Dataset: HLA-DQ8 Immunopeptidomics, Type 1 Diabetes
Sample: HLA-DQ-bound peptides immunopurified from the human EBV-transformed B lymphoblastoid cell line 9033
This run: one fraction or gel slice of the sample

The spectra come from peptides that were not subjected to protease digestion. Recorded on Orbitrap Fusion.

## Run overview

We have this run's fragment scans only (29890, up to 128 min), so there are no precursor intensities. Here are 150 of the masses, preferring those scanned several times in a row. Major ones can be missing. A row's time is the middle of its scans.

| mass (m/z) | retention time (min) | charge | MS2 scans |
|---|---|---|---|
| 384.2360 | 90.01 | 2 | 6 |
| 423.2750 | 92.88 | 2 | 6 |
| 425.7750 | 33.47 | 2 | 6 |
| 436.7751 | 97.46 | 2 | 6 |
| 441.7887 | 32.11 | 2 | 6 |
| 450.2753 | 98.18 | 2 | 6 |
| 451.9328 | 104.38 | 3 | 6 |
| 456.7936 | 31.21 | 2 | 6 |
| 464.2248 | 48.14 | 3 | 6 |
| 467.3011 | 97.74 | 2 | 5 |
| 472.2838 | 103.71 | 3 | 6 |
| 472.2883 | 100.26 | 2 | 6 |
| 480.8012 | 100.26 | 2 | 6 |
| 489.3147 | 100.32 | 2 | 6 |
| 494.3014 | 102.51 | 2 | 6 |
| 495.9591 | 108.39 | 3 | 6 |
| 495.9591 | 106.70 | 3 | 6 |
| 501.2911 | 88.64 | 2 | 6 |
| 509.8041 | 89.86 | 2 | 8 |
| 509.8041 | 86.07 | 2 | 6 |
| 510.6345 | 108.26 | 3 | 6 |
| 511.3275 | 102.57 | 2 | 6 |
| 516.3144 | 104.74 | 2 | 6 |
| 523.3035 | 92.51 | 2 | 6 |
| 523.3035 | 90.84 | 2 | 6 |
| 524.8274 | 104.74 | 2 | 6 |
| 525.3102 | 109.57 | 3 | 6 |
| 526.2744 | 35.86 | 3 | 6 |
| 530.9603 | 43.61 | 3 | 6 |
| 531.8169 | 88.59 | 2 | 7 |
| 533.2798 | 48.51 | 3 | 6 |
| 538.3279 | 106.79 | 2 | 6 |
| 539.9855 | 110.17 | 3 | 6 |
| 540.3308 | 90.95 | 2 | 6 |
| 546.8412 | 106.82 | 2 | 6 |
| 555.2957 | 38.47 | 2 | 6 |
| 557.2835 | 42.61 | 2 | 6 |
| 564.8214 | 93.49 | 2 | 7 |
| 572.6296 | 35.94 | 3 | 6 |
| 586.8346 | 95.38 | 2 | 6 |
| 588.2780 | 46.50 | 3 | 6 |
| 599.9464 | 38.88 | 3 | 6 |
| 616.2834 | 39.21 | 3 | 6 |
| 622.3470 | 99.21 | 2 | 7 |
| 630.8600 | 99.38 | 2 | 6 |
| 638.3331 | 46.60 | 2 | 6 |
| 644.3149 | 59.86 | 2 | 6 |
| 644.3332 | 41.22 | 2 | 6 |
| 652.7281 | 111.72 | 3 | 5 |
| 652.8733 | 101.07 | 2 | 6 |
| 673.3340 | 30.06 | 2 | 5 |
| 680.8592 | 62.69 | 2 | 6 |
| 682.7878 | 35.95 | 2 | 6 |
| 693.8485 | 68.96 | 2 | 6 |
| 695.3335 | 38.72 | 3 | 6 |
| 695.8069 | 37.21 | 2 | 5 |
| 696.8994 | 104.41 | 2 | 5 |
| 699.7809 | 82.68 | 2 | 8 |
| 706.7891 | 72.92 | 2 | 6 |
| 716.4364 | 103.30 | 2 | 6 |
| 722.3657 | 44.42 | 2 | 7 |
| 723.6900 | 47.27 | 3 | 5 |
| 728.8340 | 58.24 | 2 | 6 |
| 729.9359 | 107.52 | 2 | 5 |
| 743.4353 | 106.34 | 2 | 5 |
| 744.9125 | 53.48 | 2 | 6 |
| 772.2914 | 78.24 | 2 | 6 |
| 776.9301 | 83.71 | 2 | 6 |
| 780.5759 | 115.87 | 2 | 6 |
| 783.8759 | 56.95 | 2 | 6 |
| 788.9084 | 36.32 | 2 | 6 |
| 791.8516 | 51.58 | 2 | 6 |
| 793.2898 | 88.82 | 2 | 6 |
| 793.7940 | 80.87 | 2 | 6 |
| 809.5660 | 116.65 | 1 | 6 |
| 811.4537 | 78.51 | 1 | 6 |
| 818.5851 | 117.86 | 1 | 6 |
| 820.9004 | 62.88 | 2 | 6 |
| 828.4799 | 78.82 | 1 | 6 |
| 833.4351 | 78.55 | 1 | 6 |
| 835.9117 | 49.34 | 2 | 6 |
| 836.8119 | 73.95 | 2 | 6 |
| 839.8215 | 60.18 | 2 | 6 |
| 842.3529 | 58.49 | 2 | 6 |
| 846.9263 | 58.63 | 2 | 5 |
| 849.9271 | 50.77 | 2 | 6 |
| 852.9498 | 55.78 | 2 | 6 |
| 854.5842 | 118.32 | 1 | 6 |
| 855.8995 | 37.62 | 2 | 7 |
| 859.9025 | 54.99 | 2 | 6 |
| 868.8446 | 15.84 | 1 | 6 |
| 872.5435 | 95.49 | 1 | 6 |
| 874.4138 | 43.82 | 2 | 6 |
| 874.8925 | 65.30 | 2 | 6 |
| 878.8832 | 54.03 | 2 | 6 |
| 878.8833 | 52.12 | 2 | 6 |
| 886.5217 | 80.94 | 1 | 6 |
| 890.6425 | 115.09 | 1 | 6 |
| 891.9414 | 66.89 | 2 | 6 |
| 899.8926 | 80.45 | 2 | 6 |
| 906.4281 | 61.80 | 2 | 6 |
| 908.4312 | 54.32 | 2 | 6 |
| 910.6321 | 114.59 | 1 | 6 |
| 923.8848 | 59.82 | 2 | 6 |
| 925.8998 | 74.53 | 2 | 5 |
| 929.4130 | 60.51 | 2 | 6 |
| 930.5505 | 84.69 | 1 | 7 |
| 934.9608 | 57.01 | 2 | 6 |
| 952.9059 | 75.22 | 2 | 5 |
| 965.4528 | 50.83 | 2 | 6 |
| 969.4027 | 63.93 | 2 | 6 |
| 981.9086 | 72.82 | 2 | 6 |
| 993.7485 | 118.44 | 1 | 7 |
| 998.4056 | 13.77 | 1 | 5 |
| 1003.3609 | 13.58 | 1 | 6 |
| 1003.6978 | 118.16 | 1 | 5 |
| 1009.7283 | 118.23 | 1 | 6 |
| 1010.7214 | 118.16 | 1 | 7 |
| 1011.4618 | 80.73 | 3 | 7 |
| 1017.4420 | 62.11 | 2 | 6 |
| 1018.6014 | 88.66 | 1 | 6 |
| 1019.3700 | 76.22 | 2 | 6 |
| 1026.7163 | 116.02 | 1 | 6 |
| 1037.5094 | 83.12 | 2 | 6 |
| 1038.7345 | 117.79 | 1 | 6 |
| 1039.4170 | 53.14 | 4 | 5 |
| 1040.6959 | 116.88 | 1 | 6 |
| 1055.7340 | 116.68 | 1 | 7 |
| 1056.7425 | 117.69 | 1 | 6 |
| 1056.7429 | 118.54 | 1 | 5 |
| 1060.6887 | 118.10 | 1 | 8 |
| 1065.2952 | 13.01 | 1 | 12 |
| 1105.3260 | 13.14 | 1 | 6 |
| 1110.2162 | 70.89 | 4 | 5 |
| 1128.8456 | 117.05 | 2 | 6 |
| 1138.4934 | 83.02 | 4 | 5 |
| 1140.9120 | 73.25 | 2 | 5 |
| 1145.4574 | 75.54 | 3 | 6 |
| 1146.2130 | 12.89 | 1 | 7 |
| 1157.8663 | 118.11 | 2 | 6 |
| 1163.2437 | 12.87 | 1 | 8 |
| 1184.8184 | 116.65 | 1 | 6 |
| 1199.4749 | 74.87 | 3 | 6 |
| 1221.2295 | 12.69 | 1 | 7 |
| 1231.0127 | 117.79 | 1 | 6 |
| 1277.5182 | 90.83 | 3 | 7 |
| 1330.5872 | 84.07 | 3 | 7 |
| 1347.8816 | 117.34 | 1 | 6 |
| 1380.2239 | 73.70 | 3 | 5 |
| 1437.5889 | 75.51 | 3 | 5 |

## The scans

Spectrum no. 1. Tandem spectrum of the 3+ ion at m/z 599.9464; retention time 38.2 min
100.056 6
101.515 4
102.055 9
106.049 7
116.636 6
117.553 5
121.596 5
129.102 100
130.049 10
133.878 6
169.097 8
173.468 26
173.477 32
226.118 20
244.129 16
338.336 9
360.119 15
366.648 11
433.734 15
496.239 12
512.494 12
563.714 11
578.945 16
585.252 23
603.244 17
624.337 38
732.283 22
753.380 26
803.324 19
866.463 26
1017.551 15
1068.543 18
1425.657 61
Suggested sequence: [Acetyl]-SDKPDM[Oxidation]AEIEKFDKS
Chance of being right: 99%
Could also be: none close
Interpreted peaks: a_1 = 102.055 | y_1 = 106.049 | b_1 = 130.049 | DK internal = 244.129 | b_6(2+) = 366.648 | y_7(2+) = 433.734 | y_4 = 496.239 | b_5 = 585.252 | y_5 = 624.337 | b_6 = 732.283 | y_6 = 753.380 | b_7 = 803.324 | y_7 = 866.463 | y_12 = 1425.657

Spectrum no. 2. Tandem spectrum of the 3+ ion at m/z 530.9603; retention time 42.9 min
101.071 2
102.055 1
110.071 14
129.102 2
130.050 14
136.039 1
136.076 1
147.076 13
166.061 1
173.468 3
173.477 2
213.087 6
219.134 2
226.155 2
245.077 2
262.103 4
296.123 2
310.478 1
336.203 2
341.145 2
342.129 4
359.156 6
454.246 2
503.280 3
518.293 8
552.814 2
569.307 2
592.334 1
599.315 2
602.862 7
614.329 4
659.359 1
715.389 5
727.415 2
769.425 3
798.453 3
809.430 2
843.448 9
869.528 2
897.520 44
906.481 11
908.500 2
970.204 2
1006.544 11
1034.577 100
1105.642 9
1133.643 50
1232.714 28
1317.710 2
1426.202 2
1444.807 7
Suggested sequence: KPPQYIAVHVVPDQ
Chance of being right: 99%
Could also be: none close
Interpreted peaks: imm. Q = 101.071 | imm. H = 110.071 | y_1-17 = 130.050 | imm. Y = 136.076 | y_1 = 147.076 | PD internal = 213.087 | b_2 = 226.155 | y_2-17 = 245.077 | y_2 = 262.103 | VHV internal = 336.203 | y_3-18 = 341.145 | y_3-17 = 342.129 | y_3 = 359.156 | PPQYI internal = 599.315 | b_5 = 614.329 | b_6 = 727.415 | b_7 = 798.453 | a_8 = 869.528 | b_8 = 897.520 | b_9 = 1034.577 | b_10 = 1133.643 | b_11 = 1232.714

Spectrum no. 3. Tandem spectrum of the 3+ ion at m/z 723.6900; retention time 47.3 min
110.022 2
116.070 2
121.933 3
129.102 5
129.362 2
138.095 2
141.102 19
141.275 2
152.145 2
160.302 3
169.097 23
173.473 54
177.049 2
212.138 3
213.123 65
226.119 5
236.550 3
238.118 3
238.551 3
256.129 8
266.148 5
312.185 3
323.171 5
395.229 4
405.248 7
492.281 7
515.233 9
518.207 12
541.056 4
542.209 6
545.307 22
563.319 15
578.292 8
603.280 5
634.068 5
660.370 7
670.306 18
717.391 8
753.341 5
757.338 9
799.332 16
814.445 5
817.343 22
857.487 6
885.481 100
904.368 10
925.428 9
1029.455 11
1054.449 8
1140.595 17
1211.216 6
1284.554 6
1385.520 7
Suggested sequence: APPPLSPPQPASPAEEDKM[Oxidation]PP
Chance of being right: 90%
Could also be: none close
Interpreted peaks: y_1 = 116.070 | a_2 = 141.102 | b_2 = 169.097 | y_2 = 213.123 | PQ internal = 226.119 | PAS-18 internal = 238.118 | PAS internal = 256.129 | b_3 = 266.148 | PPQ internal = 323.171 | PPLS internal = 395.229 | PPPL internal = 405.248 | PPPLS internal = 492.281 | y_9(2+) = 515.233 | PAEED internal = 542.209 | b_6-18 = 545.307 | b_6 = 563.319 | PPQPAS internal = 578.292 | y_5 = 603.280 | b_7 = 660.370 | PAEEDK internal = 670.306 | a_9 = 857.487 | b_9 = 885.481 | y_9 = 1029.455 | b_12 = 1140.595 | y_12 = 1284.554

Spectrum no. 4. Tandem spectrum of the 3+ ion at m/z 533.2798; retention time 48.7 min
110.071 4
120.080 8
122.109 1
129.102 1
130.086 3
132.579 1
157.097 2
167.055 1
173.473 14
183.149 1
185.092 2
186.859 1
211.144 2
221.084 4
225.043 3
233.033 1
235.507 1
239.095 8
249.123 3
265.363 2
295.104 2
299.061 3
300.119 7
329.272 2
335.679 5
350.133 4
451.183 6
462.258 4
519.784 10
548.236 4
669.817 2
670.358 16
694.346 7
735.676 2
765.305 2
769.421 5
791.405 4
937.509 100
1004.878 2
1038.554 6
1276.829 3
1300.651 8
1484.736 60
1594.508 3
Suggested sequence: LPSDFTPAVHASLDK
Chance of being right: 99%
Could also be: none close
Interpreted peaks: imm. H = 110.071 | imm. F = 120.080 | y_1-18 = 129.102 | y_1-17 = 130.086 | PS-28 internal = 157.097 | a_2 = 183.149 | PS internal = 185.092 | b_2 = 211.144 | FT internal = 249.123 | PSD internal = 300.119 | y_6(2+) = 335.679 | SDF internal = 350.133 | SDFT internal = 451.183 | y_4 = 462.258 | y_10(2+) = 519.784 | PSDFT internal = 548.236 | y_6 = 670.358 | y_13(2+) = 694.346 | y_7 = 769.421 | y_9 = 937.509 | y_10 = 1038.554 | y_12 = 1300.651 | y_14 = 1484.736

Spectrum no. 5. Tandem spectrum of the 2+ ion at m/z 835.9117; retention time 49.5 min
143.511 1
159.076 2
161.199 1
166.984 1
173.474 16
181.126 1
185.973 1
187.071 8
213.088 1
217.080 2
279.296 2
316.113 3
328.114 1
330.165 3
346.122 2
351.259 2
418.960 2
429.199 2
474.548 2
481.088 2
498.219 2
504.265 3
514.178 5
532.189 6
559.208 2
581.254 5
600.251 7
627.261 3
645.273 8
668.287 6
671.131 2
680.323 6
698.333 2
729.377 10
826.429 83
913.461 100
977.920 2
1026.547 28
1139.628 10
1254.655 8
Suggested sequence: GEETDLISPPQEEVK
Chance of being right: 99%
Could also be: none close
Interpreted peaks: a_2 = 159.076 | b_2 = 187.071 | TD internal = 217.080 | b_3 = 316.113 | ETD-18 internal = 328.114 | TDL internal = 330.165 | ETD internal = 346.122 | y_4 = 504.265 | b_5-18 = 514.178 | b_5 = 532.189 | PPQEE internal = 581.254 | b_6-18 = 627.261 | b_6 = 645.273 | PPQEEV internal = 680.323 | y_6 = 729.377 | y_7 = 826.429 | y_8 = 913.461 | y_9 = 1026.547 | y_10 = 1139.628 | y_11 = 1254.655

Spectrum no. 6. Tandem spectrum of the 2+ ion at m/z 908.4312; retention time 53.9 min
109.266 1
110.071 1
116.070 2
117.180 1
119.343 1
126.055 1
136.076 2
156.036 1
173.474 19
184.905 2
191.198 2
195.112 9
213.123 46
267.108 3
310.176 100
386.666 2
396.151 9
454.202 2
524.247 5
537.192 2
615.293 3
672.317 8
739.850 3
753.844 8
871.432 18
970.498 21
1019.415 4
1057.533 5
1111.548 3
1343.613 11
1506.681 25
Suggested sequence: [Acetyl]-SHEKSFLVSGDNYPPP
Chance of being right: 99%
Could also be: none close
Interpreted peaks: imm. H = 110.071 | y_1 = 116.070 | imm. Y = 136.076 | y_2-18 = 195.112 | y_2 = 213.123 | b_2 = 267.108 | y_3 = 310.176 | b_3 = 396.151 | b_4 = 524.247 | b_11(2+) = 615.293 | b_12(2+) = 672.317 | b_13(2+) = 753.844 | b_7 = 871.432 | b_8 = 970.498 | b_9 = 1057.533 | b_12 = 1343.613 | b_13 = 1506.681

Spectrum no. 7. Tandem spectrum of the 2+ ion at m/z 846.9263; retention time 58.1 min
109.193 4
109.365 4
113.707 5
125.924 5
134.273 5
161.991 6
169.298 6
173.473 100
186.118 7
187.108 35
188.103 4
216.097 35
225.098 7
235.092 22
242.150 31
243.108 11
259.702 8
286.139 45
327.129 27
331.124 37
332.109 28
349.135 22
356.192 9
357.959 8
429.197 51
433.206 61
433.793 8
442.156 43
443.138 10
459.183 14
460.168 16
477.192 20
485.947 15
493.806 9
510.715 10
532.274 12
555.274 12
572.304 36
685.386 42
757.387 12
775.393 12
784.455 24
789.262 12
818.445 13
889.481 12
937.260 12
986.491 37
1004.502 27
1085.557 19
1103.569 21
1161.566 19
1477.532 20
Suggested sequence: DVAFVKDQTVIQNTD
Chance of being right: 99%
Could also be: none close
Interpreted peaks: a_2 = 187.108 | NT-28 internal = 188.103 | NT internal = 216.097 | y_2 = 235.092 | IQ internal = 242.150 | QN internal = 243.108 | b_3 = 286.139 | y_3-18 = 331.124 | y_3-17 = 332.109 | y_3 = 349.135 | IQN internal = 356.192 | b_4 = 433.206 | y_4-18 = 459.183 | y_4-17 = 460.168 | y_4 = 477.192 | b_5 = 532.274 | b_7-18 = 757.387 | b_7 = 775.393 | b_9-18 = 986.491 | b_9 = 1004.502 | b_10-18 = 1085.557 | b_10 = 1103.569 | y_10 = 1161.566

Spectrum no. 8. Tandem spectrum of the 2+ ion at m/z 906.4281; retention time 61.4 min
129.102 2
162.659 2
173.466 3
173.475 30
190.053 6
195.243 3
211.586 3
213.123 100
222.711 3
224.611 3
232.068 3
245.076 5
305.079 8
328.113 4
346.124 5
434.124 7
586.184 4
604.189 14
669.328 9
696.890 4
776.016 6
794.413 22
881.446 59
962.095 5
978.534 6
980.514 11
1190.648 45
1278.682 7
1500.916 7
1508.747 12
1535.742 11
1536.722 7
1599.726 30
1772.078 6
Suggested sequence: [Acetyl]-M[Oxidation]DETSPLVSPERAQPP
Chance of being right: 99%
Could also be: none close
Interpreted peaks: b_1 = 190.053 | y_2 = 213.123 | DE internal = 245.076 | b_2 = 305.079 | DET-18 internal = 328.113 | DET internal = 346.124 | b_3 = 434.124 | b_5-18 = 604.189 | y_7 = 794.413 | y_8 = 881.446 | y_9 = 980.514 | y_11 = 1190.648 | b_14 = 1599.726

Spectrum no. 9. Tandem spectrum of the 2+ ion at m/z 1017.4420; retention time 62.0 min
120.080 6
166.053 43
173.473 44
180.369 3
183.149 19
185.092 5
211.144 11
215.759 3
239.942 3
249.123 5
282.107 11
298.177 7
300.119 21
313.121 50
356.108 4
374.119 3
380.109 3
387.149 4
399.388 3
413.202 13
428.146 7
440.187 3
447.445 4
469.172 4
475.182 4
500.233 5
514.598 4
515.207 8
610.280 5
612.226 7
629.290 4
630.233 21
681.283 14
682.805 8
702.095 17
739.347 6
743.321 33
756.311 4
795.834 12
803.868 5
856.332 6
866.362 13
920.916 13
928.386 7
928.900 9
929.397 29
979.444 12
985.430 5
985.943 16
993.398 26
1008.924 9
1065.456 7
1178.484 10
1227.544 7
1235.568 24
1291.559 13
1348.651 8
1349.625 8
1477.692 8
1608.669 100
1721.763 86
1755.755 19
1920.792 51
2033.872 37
Suggested sequence: LPSDSQDLGQHGLEEDFM[Oxidation]
Chance of being right: 99%
Could also be: none close
Interpreted peaks: imm. F = 120.080 | y_1 = 166.053 | a_2 = 183.149 | PS internal = 185.092 | b_2 = 211.144 | y_2-64 = 249.123 | PSD-18 internal = 282.107 | b_3 = 298.177 | PSD internal = 300.119 | y_2 = 313.121 | EED-18 internal = 356.108 | EED internal = 374.119 | PSDS internal = 387.149 | b_4 = 413.202 | y_3 = 428.146 | b_5 = 500.233 | PSDSQ internal = 515.207 | b_6-18 = 610.280 | PSDSQD internal = 630.233 | b_14(2+) = 739.347 | b_7 = 743.321 | b_15(2+) = 803.868 | y_7 = 856.332 | y_8-64 = 929.397 | y_8 = 993.398 | prec-17(2+) = 1008.924 | y_10 = 1178.484 | b_12 = 1235.568 | y_11 = 1291.559 | b_13 = 1348.651 | b_14 = 1477.692 | b_16 = 1721.763 | y_17 = 1920.792 | prec = 2033.872

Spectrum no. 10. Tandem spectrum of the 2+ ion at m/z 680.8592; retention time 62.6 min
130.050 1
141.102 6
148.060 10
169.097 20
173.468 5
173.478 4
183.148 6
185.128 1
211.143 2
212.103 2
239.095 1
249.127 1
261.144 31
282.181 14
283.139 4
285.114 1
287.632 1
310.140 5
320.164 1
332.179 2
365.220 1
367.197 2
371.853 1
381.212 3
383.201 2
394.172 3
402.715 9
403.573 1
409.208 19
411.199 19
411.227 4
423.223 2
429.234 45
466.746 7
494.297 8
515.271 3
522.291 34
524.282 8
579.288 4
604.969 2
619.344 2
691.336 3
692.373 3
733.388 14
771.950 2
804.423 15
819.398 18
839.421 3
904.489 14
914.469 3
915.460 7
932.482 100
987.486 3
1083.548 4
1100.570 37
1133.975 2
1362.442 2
Suggested sequence: LPPDVPNAQPALE
Chance of being right: 98%
Could also be: none close
Interpreted peaks: y_1-18 = 130.050 | PA-28 internal = 141.102 | y_1 = 148.060 | PA internal = 169.097 | a_2 = 183.148 | AL internal = 185.128 | b_2 = 211.143 | PN internal = 212.103 | y_2 = 261.144 | PAL internal = 282.181 | PNA internal = 283.139 | PPD internal = 310.140 | y_3 = 332.179 | PPDV internal = 409.208 | PNAQ internal = 411.199 | y_4-18 = 411.227 | b_4 = 423.223 | y_4 = 429.234 | a_5 = 494.297 | b_5 = 522.291 | PNAQPA internal = 579.288 | b_6 = 619.344 | b_7 = 733.388 | b_8 = 804.423 | y_8 = 839.421 | a_9 = 904.489 | b_9-18 = 914.469 | b_9-17 = 915.460 | b_9 = 932.482 | b_11-17 = 1083.548 | b_11 = 1100.570

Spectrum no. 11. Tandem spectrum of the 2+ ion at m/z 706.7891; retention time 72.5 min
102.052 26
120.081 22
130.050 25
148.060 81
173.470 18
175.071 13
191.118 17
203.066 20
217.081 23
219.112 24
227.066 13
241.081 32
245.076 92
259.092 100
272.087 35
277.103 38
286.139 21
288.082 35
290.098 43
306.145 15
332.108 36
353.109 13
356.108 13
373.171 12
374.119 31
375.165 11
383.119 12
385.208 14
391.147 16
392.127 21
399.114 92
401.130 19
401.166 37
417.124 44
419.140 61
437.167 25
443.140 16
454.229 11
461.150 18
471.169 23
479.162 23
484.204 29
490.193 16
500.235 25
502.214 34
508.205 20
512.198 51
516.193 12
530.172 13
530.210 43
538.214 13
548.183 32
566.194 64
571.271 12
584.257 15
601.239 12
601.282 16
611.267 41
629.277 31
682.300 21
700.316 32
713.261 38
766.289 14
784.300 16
Suggested sequence: EDGDLVAFSSDEE
Chance of being right: 99%
Could also be: none close
Interpreted peaks: imm. F = 120.081 | y_1-18 = 130.050 | y_1 = 148.060 | SS internal = 175.071 | AF-28 internal = 191.118 | SD internal = 203.066 | a_2 = 217.081 | AF internal = 219.112 | b_2-18 = 227.066 | b_2 = 245.076 | y_2-18 = 259.092 | SSD-18 internal = 272.087 | y_2 = 277.103 | GDL internal = 286.139 | DGD internal = 288.082 | SSD internal = 290.098 | AFS internal = 306.145 | SDE internal = 332.108 | y_3-18 = 374.119 | GDLV internal = 385.208 | y_3 = 392.127 | b_4-18 = 399.114 | DGDL internal = 401.166 | b_4 = 417.124 | SSDE internal = 419.140 | FSSD internal = 437.167 | y_4-18 = 461.150 | y_4 = 479.162 | a_5 = 502.214 | b_5-18 = 512.198 | b_5 = 530.210 | y_5-18 = 548.183 | y_5 = 566.194 | a_6 = 601.282 | b_6-18 = 611.267 | b_6 = 629.277 | b_7-18 = 682.300 | b_7 = 700.316 | y_6 = 713.261 | y_7-18 = 766.289 | y_7 = 784.300

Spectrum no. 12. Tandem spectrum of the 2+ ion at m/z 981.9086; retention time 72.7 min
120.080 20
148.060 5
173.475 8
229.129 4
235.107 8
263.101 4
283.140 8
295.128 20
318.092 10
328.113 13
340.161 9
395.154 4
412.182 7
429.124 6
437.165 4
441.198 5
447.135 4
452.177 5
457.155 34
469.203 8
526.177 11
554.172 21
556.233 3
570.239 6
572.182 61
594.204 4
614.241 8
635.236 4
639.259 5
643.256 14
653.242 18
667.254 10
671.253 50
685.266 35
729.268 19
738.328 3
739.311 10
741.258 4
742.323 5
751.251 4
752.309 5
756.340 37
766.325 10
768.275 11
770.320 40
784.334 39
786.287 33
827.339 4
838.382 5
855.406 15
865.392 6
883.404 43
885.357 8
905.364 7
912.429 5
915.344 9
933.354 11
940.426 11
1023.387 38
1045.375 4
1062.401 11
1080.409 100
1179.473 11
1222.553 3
Suggested sequence: LPDDEDVVGPGQESDDFE
Chance of being right: 99%
Could also be: none close
Interpreted peaks: imm. F = 120.080 | y_1 = 148.060 | DF-28 internal = 235.107 | DF internal = 263.101 | PGQ internal = 283.140 | y_2 = 295.128 | SDD internal = 318.092 | PDD internal = 328.113 | GPGQ internal = 340.161 | PGQE internal = 412.182 | b_4 = 441.198 | ESDD internal = 447.135 | PDDE internal = 457.155 | b_5 = 570.239 | PDDED internal = 572.182 | y_5-18 = 594.204 | PGQESD internal = 614.241 | b_6-18 = 667.254 | PDDEDV internal = 671.253 | b_6 = 685.266 | y_6 = 741.258 | a_7 = 756.340 | b_7-18 = 766.325 | b_7 = 784.334 | a_8 = 855.406 | b_8-18 = 865.392 | b_8 = 883.404 | a_9 = 912.429 | b_9 = 940.426 | y_9 = 1023.387 | y_10-18 = 1062.401 | y_10 = 1080.409 | y_11 = 1179.473 | b_12 = 1222.553

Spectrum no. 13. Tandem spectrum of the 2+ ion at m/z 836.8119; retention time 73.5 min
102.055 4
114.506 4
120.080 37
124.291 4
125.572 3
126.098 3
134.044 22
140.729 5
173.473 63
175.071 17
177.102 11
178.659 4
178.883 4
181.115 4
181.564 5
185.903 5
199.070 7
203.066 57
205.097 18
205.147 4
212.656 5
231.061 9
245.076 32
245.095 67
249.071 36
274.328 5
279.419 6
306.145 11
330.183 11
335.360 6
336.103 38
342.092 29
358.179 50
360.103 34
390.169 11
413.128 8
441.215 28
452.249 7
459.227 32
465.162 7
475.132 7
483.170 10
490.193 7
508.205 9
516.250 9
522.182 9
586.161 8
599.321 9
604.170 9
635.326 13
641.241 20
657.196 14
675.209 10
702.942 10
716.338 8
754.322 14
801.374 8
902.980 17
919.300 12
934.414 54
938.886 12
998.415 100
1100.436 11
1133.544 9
Suggested sequence: EDDEDAPM[Oxidation]ITGFSDD
Chance of being right: 99%
Could also be: none close
Interpreted peaks: a_1 = 102.055 | imm. F = 120.080 | y_1 = 134.044 | SD-28 internal = 175.071 | GF-28 internal = 177.102 | SD internal = 203.066 | GF internal = 205.097 | y_2-18 = 231.061 | b_2 = 245.076 | PM[Oxidation] internal = 245.095 | y_2 = 249.071 | TGF internal = 306.145 | y_3 = 336.103 | b_3-18 = 342.092 | PM[Oxidation]I internal = 358.179 | b_3 = 360.103 | PM[Oxidation]IT internal = 459.227 | y_4-18 = 465.162 | DDED internal = 475.132 | y_4 = 483.170 | PM[Oxidation]ITG internal = 516.250 | y_5-18 = 522.182 | b_5-18 = 586.161 | b_5 = 604.170 | y_6 = 641.241 | b_6-18 = 657.196 | b_6 = 675.209 | y_7 = 754.322 | b_8 = 919.300 | y_9-64 = 934.414 | y_9 = 998.415

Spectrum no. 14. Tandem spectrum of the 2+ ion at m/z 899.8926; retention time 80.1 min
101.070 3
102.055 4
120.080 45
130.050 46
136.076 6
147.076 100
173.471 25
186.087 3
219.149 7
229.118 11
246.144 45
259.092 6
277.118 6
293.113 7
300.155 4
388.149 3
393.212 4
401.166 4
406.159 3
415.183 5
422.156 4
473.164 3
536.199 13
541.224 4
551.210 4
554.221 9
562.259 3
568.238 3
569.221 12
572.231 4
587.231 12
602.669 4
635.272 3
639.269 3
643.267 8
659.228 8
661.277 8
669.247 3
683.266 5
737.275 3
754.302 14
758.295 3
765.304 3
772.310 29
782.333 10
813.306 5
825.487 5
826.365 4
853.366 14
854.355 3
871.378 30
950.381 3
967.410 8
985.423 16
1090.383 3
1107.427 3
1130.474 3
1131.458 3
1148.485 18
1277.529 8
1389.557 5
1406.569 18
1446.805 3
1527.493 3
Suggested sequence: ADIDGDGQVNYEEFVQ
Chance of being right: 99%
Could also be: none close
Interpreted peaks: imm. Q = 101.070 | imm. E = 102.055 | imm. F = 120.080 | y_1-17 = 130.050 | imm. Y = 136.076 | y_1 = 147.076 | GQ internal = 186.087 | y_2-17 = 229.118 | y_2 = 246.144 | EE internal = 259.092 | EF internal = 277.118 | YE internal = 293.113 | b_3 = 300.155 | EEF-18 internal = 388.149 | y_3 = 393.212 | DIDG internal = 401.166 | EEF internal = 406.159 | b_4 = 415.183 | YEE internal = 422.156 | NYEE internal = 536.199 | b_6-18 = 569.221 | b_6 = 587.231 | b_8-18 = 754.302 | b_8 = 772.310 | b_9-18 = 853.366 | b_9-17 = 854.355 | b_9 = 871.378 | b_10-18 = 967.410 | b_10 = 985.423 | b_11-18 = 1130.474 | b_11-17 = 1131.458 | b_11 = 1148.485 | b_12 = 1277.529 | b_13 = 1406.569

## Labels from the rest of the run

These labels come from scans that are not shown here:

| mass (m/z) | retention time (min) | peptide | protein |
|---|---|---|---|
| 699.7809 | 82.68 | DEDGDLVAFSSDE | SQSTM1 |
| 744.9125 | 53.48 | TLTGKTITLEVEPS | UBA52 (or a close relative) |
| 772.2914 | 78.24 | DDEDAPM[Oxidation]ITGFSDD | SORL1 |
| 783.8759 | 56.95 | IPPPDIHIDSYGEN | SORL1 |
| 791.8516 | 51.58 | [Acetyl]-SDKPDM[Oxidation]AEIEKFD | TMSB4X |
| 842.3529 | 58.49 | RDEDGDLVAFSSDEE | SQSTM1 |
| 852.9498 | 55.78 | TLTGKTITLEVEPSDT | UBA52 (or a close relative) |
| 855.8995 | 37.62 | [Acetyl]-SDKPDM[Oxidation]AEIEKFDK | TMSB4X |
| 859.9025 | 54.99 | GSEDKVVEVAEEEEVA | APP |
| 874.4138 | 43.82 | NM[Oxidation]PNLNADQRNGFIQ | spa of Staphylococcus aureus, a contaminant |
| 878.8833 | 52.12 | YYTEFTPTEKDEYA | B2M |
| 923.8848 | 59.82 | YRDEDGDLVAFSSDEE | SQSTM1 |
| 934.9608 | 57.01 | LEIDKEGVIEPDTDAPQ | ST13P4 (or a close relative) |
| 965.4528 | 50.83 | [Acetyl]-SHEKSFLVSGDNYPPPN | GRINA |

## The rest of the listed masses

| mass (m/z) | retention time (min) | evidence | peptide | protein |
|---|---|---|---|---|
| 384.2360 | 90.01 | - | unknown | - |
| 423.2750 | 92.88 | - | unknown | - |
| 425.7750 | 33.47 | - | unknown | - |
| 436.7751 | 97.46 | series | likely an ethoxylated polymer, in a series with steps of C2H4O | - |
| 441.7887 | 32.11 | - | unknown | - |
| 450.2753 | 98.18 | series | likely an ethoxylated polymer, in a series with steps of C2H4O | - |
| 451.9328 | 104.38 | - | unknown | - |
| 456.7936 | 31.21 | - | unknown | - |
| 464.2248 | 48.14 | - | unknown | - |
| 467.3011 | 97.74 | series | likely an ethoxylated polymer, in a series with steps of C2H4O | - |
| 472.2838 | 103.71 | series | likely an ethoxylated polymer, in a series with steps of C2H4O | - |
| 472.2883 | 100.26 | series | likely an ethoxylated polymer, in a series with steps of C2H4O | - |
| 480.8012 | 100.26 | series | likely an ethoxylated polymer, in a series with steps of C2H4O | - |
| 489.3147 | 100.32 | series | likely an ethoxylated polymer, in a series with steps of C2H4O | - |
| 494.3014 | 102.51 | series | likely an ethoxylated polymer, in a series with steps of C2H4O | - |
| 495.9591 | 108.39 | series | likely an ethoxylated polymer, in a series with steps of C2H4O | - |
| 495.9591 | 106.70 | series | likely an ethoxylated polymer, in a series with steps of C2H4O | - |
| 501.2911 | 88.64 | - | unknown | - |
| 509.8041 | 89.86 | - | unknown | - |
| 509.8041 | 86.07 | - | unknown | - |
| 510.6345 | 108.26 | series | likely an ethoxylated polymer, in a series with steps of C2H4O | - |
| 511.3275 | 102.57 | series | likely an ethoxylated polymer, in a series with steps of C2H4O | - |
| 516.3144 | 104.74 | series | likely an ethoxylated polymer, in a series with steps of C2H4O | - |
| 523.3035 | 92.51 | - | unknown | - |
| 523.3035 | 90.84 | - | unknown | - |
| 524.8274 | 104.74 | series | likely an ethoxylated polymer, in a series with steps of C2H4O | - |
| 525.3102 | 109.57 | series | likely an ethoxylated polymer, in a series with steps of C2H4O | - |
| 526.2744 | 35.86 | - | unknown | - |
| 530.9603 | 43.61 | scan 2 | KPPQYIAVHVVPDQ | MIF |
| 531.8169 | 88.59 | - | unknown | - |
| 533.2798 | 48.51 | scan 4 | LPSDFTPAVHASLDK | HBA of Bos taurus (or a close relative), a contaminant |
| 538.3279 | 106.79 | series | likely an ethoxylated polymer, in a series with steps of C2H4O | - |
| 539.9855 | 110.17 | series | likely an ethoxylated polymer, in a series with steps of C2H4O | - |
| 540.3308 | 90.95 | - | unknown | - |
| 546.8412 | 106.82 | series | likely an ethoxylated polymer, in a series with steps of C2H4O | - |
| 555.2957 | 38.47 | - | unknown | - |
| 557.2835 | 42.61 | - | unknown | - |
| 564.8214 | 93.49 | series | likely an ethoxylated polymer, in a series with steps of C2H4O | - |
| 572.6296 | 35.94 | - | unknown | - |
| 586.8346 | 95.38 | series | likely an ethoxylated polymer, in a series with steps of C2H4O | - |
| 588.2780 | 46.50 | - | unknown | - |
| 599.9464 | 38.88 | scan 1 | [Acetyl]-SDKPDM[Oxidation]AEIEKFDKS | TMSB4X |
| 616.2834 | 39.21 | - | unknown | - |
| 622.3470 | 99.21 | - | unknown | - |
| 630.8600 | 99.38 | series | likely an ethoxylated polymer, in a series with steps of C2H4O | - |
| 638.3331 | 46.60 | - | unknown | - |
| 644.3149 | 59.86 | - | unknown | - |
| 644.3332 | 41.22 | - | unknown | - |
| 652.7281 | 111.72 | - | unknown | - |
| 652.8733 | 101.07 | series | likely an ethoxylated polymer, in a series with steps of C2H4O | - |
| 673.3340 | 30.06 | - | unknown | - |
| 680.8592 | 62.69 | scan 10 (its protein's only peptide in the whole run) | LPPDVPNAQPALE | CD55 (rests on one peptide) |
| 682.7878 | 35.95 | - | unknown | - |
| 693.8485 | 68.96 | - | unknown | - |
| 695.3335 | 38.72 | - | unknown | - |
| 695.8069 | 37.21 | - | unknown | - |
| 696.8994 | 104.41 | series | likely an ethoxylated polymer, in a series with steps of C2H4O | - |
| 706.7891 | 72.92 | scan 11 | EDGDLVAFSSDEE | SQSTM1 |
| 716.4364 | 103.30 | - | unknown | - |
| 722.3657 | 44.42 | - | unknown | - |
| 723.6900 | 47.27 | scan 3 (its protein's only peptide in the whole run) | APPPLSPPQPASPAEEDKM[Oxidation]PP | PRKCSH (rests on one peptide) |
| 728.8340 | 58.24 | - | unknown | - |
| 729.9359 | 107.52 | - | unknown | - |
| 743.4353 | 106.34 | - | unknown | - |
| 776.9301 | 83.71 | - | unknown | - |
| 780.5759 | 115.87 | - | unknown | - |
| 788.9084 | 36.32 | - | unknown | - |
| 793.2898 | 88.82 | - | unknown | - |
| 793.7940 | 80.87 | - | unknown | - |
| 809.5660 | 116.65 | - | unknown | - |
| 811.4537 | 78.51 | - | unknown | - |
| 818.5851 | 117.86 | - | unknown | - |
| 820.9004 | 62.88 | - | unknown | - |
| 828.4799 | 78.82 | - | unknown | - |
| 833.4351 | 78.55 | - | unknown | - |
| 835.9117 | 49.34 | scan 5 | GEETDLISPPQEEVK | TGOLN2 |
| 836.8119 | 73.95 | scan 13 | EDDEDAPM[Oxidation]ITGFSDD | SORL1 |
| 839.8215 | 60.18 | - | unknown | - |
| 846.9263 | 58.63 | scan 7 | DVAFVKDQTVIQNTD | TF of Bos taurus, a contaminant |
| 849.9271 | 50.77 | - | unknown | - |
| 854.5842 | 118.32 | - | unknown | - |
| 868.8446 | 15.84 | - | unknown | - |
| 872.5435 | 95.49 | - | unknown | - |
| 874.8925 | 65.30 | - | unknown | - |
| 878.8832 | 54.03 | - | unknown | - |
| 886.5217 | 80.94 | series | likely an ethoxylated polymer, in a series with steps of C2H4O | - |
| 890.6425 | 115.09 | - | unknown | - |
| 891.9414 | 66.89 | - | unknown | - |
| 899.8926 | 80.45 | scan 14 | ADIDGDGQVNYEEFVQ | CALM1 |
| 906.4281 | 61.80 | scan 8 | [Acetyl]-M[Oxidation]DETSPLVSPERAQPP | PI4K2A |
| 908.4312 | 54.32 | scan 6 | [Acetyl]-SHEKSFLVSGDNYPPP | GRINA |
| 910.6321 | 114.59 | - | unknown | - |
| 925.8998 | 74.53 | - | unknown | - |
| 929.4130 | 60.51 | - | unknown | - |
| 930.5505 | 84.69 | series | likely an ethoxylated polymer, in a series with steps of C2H4O | - |
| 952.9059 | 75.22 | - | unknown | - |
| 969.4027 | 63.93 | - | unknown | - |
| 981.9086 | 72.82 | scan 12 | LPDDEDVVGPGQESDDFE | SDC4 |
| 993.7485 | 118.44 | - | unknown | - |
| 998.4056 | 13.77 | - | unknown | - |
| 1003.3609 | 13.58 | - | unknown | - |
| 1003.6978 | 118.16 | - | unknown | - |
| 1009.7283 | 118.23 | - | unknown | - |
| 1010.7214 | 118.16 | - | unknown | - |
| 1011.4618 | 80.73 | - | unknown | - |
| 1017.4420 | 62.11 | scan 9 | LPSDSQDLGQHGLEEDFM[Oxidation] | SRGN |
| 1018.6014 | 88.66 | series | likely an ethoxylated polymer, in a series with steps of C2H4O | - |
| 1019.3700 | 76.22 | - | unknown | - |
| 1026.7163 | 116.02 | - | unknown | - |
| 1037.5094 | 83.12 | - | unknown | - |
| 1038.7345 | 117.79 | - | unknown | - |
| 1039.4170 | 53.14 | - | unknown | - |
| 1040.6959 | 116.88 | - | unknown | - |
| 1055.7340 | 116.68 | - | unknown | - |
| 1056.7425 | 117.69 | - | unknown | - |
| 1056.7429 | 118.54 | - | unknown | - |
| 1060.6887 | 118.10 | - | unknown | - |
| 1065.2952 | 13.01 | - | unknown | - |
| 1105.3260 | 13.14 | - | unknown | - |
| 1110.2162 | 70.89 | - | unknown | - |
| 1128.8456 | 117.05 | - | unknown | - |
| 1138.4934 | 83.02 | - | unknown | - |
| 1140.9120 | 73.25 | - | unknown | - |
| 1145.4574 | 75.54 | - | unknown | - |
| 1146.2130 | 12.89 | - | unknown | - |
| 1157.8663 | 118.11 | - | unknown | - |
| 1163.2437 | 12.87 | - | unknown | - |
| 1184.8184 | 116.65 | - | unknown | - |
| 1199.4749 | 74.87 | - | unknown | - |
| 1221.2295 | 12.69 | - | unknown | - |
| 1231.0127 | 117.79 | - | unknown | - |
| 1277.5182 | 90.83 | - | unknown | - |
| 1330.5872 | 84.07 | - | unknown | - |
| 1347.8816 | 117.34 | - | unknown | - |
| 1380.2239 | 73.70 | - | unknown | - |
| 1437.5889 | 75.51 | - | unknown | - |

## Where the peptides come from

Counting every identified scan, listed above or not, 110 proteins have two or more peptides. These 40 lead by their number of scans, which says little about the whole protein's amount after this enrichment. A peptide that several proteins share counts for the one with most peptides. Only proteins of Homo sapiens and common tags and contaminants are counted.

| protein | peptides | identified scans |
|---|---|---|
| HLA class I histocompatibility antigen, B alpha chain (HLA-B, P01889) | 60 | 142 |
| Ubiquitin-ribosomal protein eL40 fusion protein (UBA52, P62987) (or a close relative) | 18 | 53 |
| Thymosin beta-4 (TMSB4X, P62328) | 4 | 43 |
| Amyloid-beta precursor protein (APP, P05067) | 19 | 41 |
| Glyceraldehyde-3-phosphate dehydrogenase (GAPDH, P04406) | 14 | 41 |
| HLA class I histocompatibility antigen, A alpha chain (HLA-A, P04439) | 20 | 38 |
| Sequestosome-1 (SQSTM1, Q13501) | 13 | 32 |
| Serotransferrin (TF, Q29443, Bos taurus), a common contaminant | 18 | 29 |
| Sortilin-related receptor (SORL1, Q92673) | 13 | 29 |
| Actin, cytoplasmic 1 (ACTB, P60709) (or a close relative) | 16 | 27 |
| HLA class II histocompatibility antigen, DR alpha chain (HLA-DRA, P01903) | 14 | 23 |
| Cation-independent mannose-6-phosphate receptor (IGF2R, P11717) | 12 | 20 |
| TNFAIP3-interacting protein 1 (TNIP1, Q15025) | 9 | 19 |
| CD44 antigen (CD44, P16070) | 9 | 19 |
| Transferrin receptor protein 1 (TFRC, P02786) | 9 | 17 |
| Serglycin (SRGN, P10124) | 9 | 17 |
| HLA class I histocompatibility antigen, C alpha chain (HLA-C, P10321) | 10 | 15 |
| Alpha-2-HS-glycoprotein (AHSG, P12763, Bos taurus), a common contaminant | 8 | 14 |
| Protein lifeguard 1 (GRINA, Q7Z429) | 4 | 14 |
| HLA class II histocompatibility antigen, DQ beta 1 chain (HLA-DQB1, P01920) | 5 | 13 |
| Profilin-1 (PFN1, P07737) | 3 | 13 |
| Heat shock cognate 71 kDa protein (HSPA8, P11142) | 8 | 12 |
| Beta-2-microglobulin (B2M, P61769) | 7 | 12 |
| Pyruvate kinase PKM (PKM, P14618) | 7 | 12 |
| Syndecan-4 (SDC4, P31431) | 4 | 12 |
| Lysosomal alpha-mannosidase (MAN2B1, O00754) | 9 | 11 |
| Amino acid transporter heavy chain SLC3A2 (SLC3A2, P08195) | 7 | 11 |
| HLA class II histocompatibility antigen, DR beta 5 chain (HLA-DRB5, Q30154) | 7 | 11 |
| Immunoglobulin G-binding protein A (spa, P38507, Staphylococcus aureus), a common contaminant | 3 | 11 |
| Phosphatidylinositol 4-kinase type 2-alpha (PI4K2A, Q9BTU6) | 4 | 10 |
| CD99 antigen (CD99, P14209) | 3 | 10 |
| Macrophage migration inhibitory factor (MIF, P14174) | 3 | 10 |
| Putative protein FAM10A4 (ST13P4, Q8IZP2) (or a close relative) | 5 | 9 |
| Trans-Golgi network integral membrane protein 2 (TGOLN2, O43493) | 3 | 9 |
| Hemoglobin subunit alpha (HBA, P01966, Bos taurus), a common contaminant | 3 | 9 |
| Type 2 phosphatidylinositol 4,5-bisphosphate 4-phosphatase (PIP4P2, Q8N4L2) | 2 | 9 |
| Sodium/potassium-transporting ATPase subunit gamma (FXYD2, P54710) | 6 | 8 |
| Protein disulfide-isomerase A6 (PDIA6, Q15084) | 6 | 8 |
| Anthrax toxin receptor 2 (ANTXR2, P58335) | 5 | 8 |
| B-lymphocyte antigen CD19 (CD19, P15391) | 5 | 8 |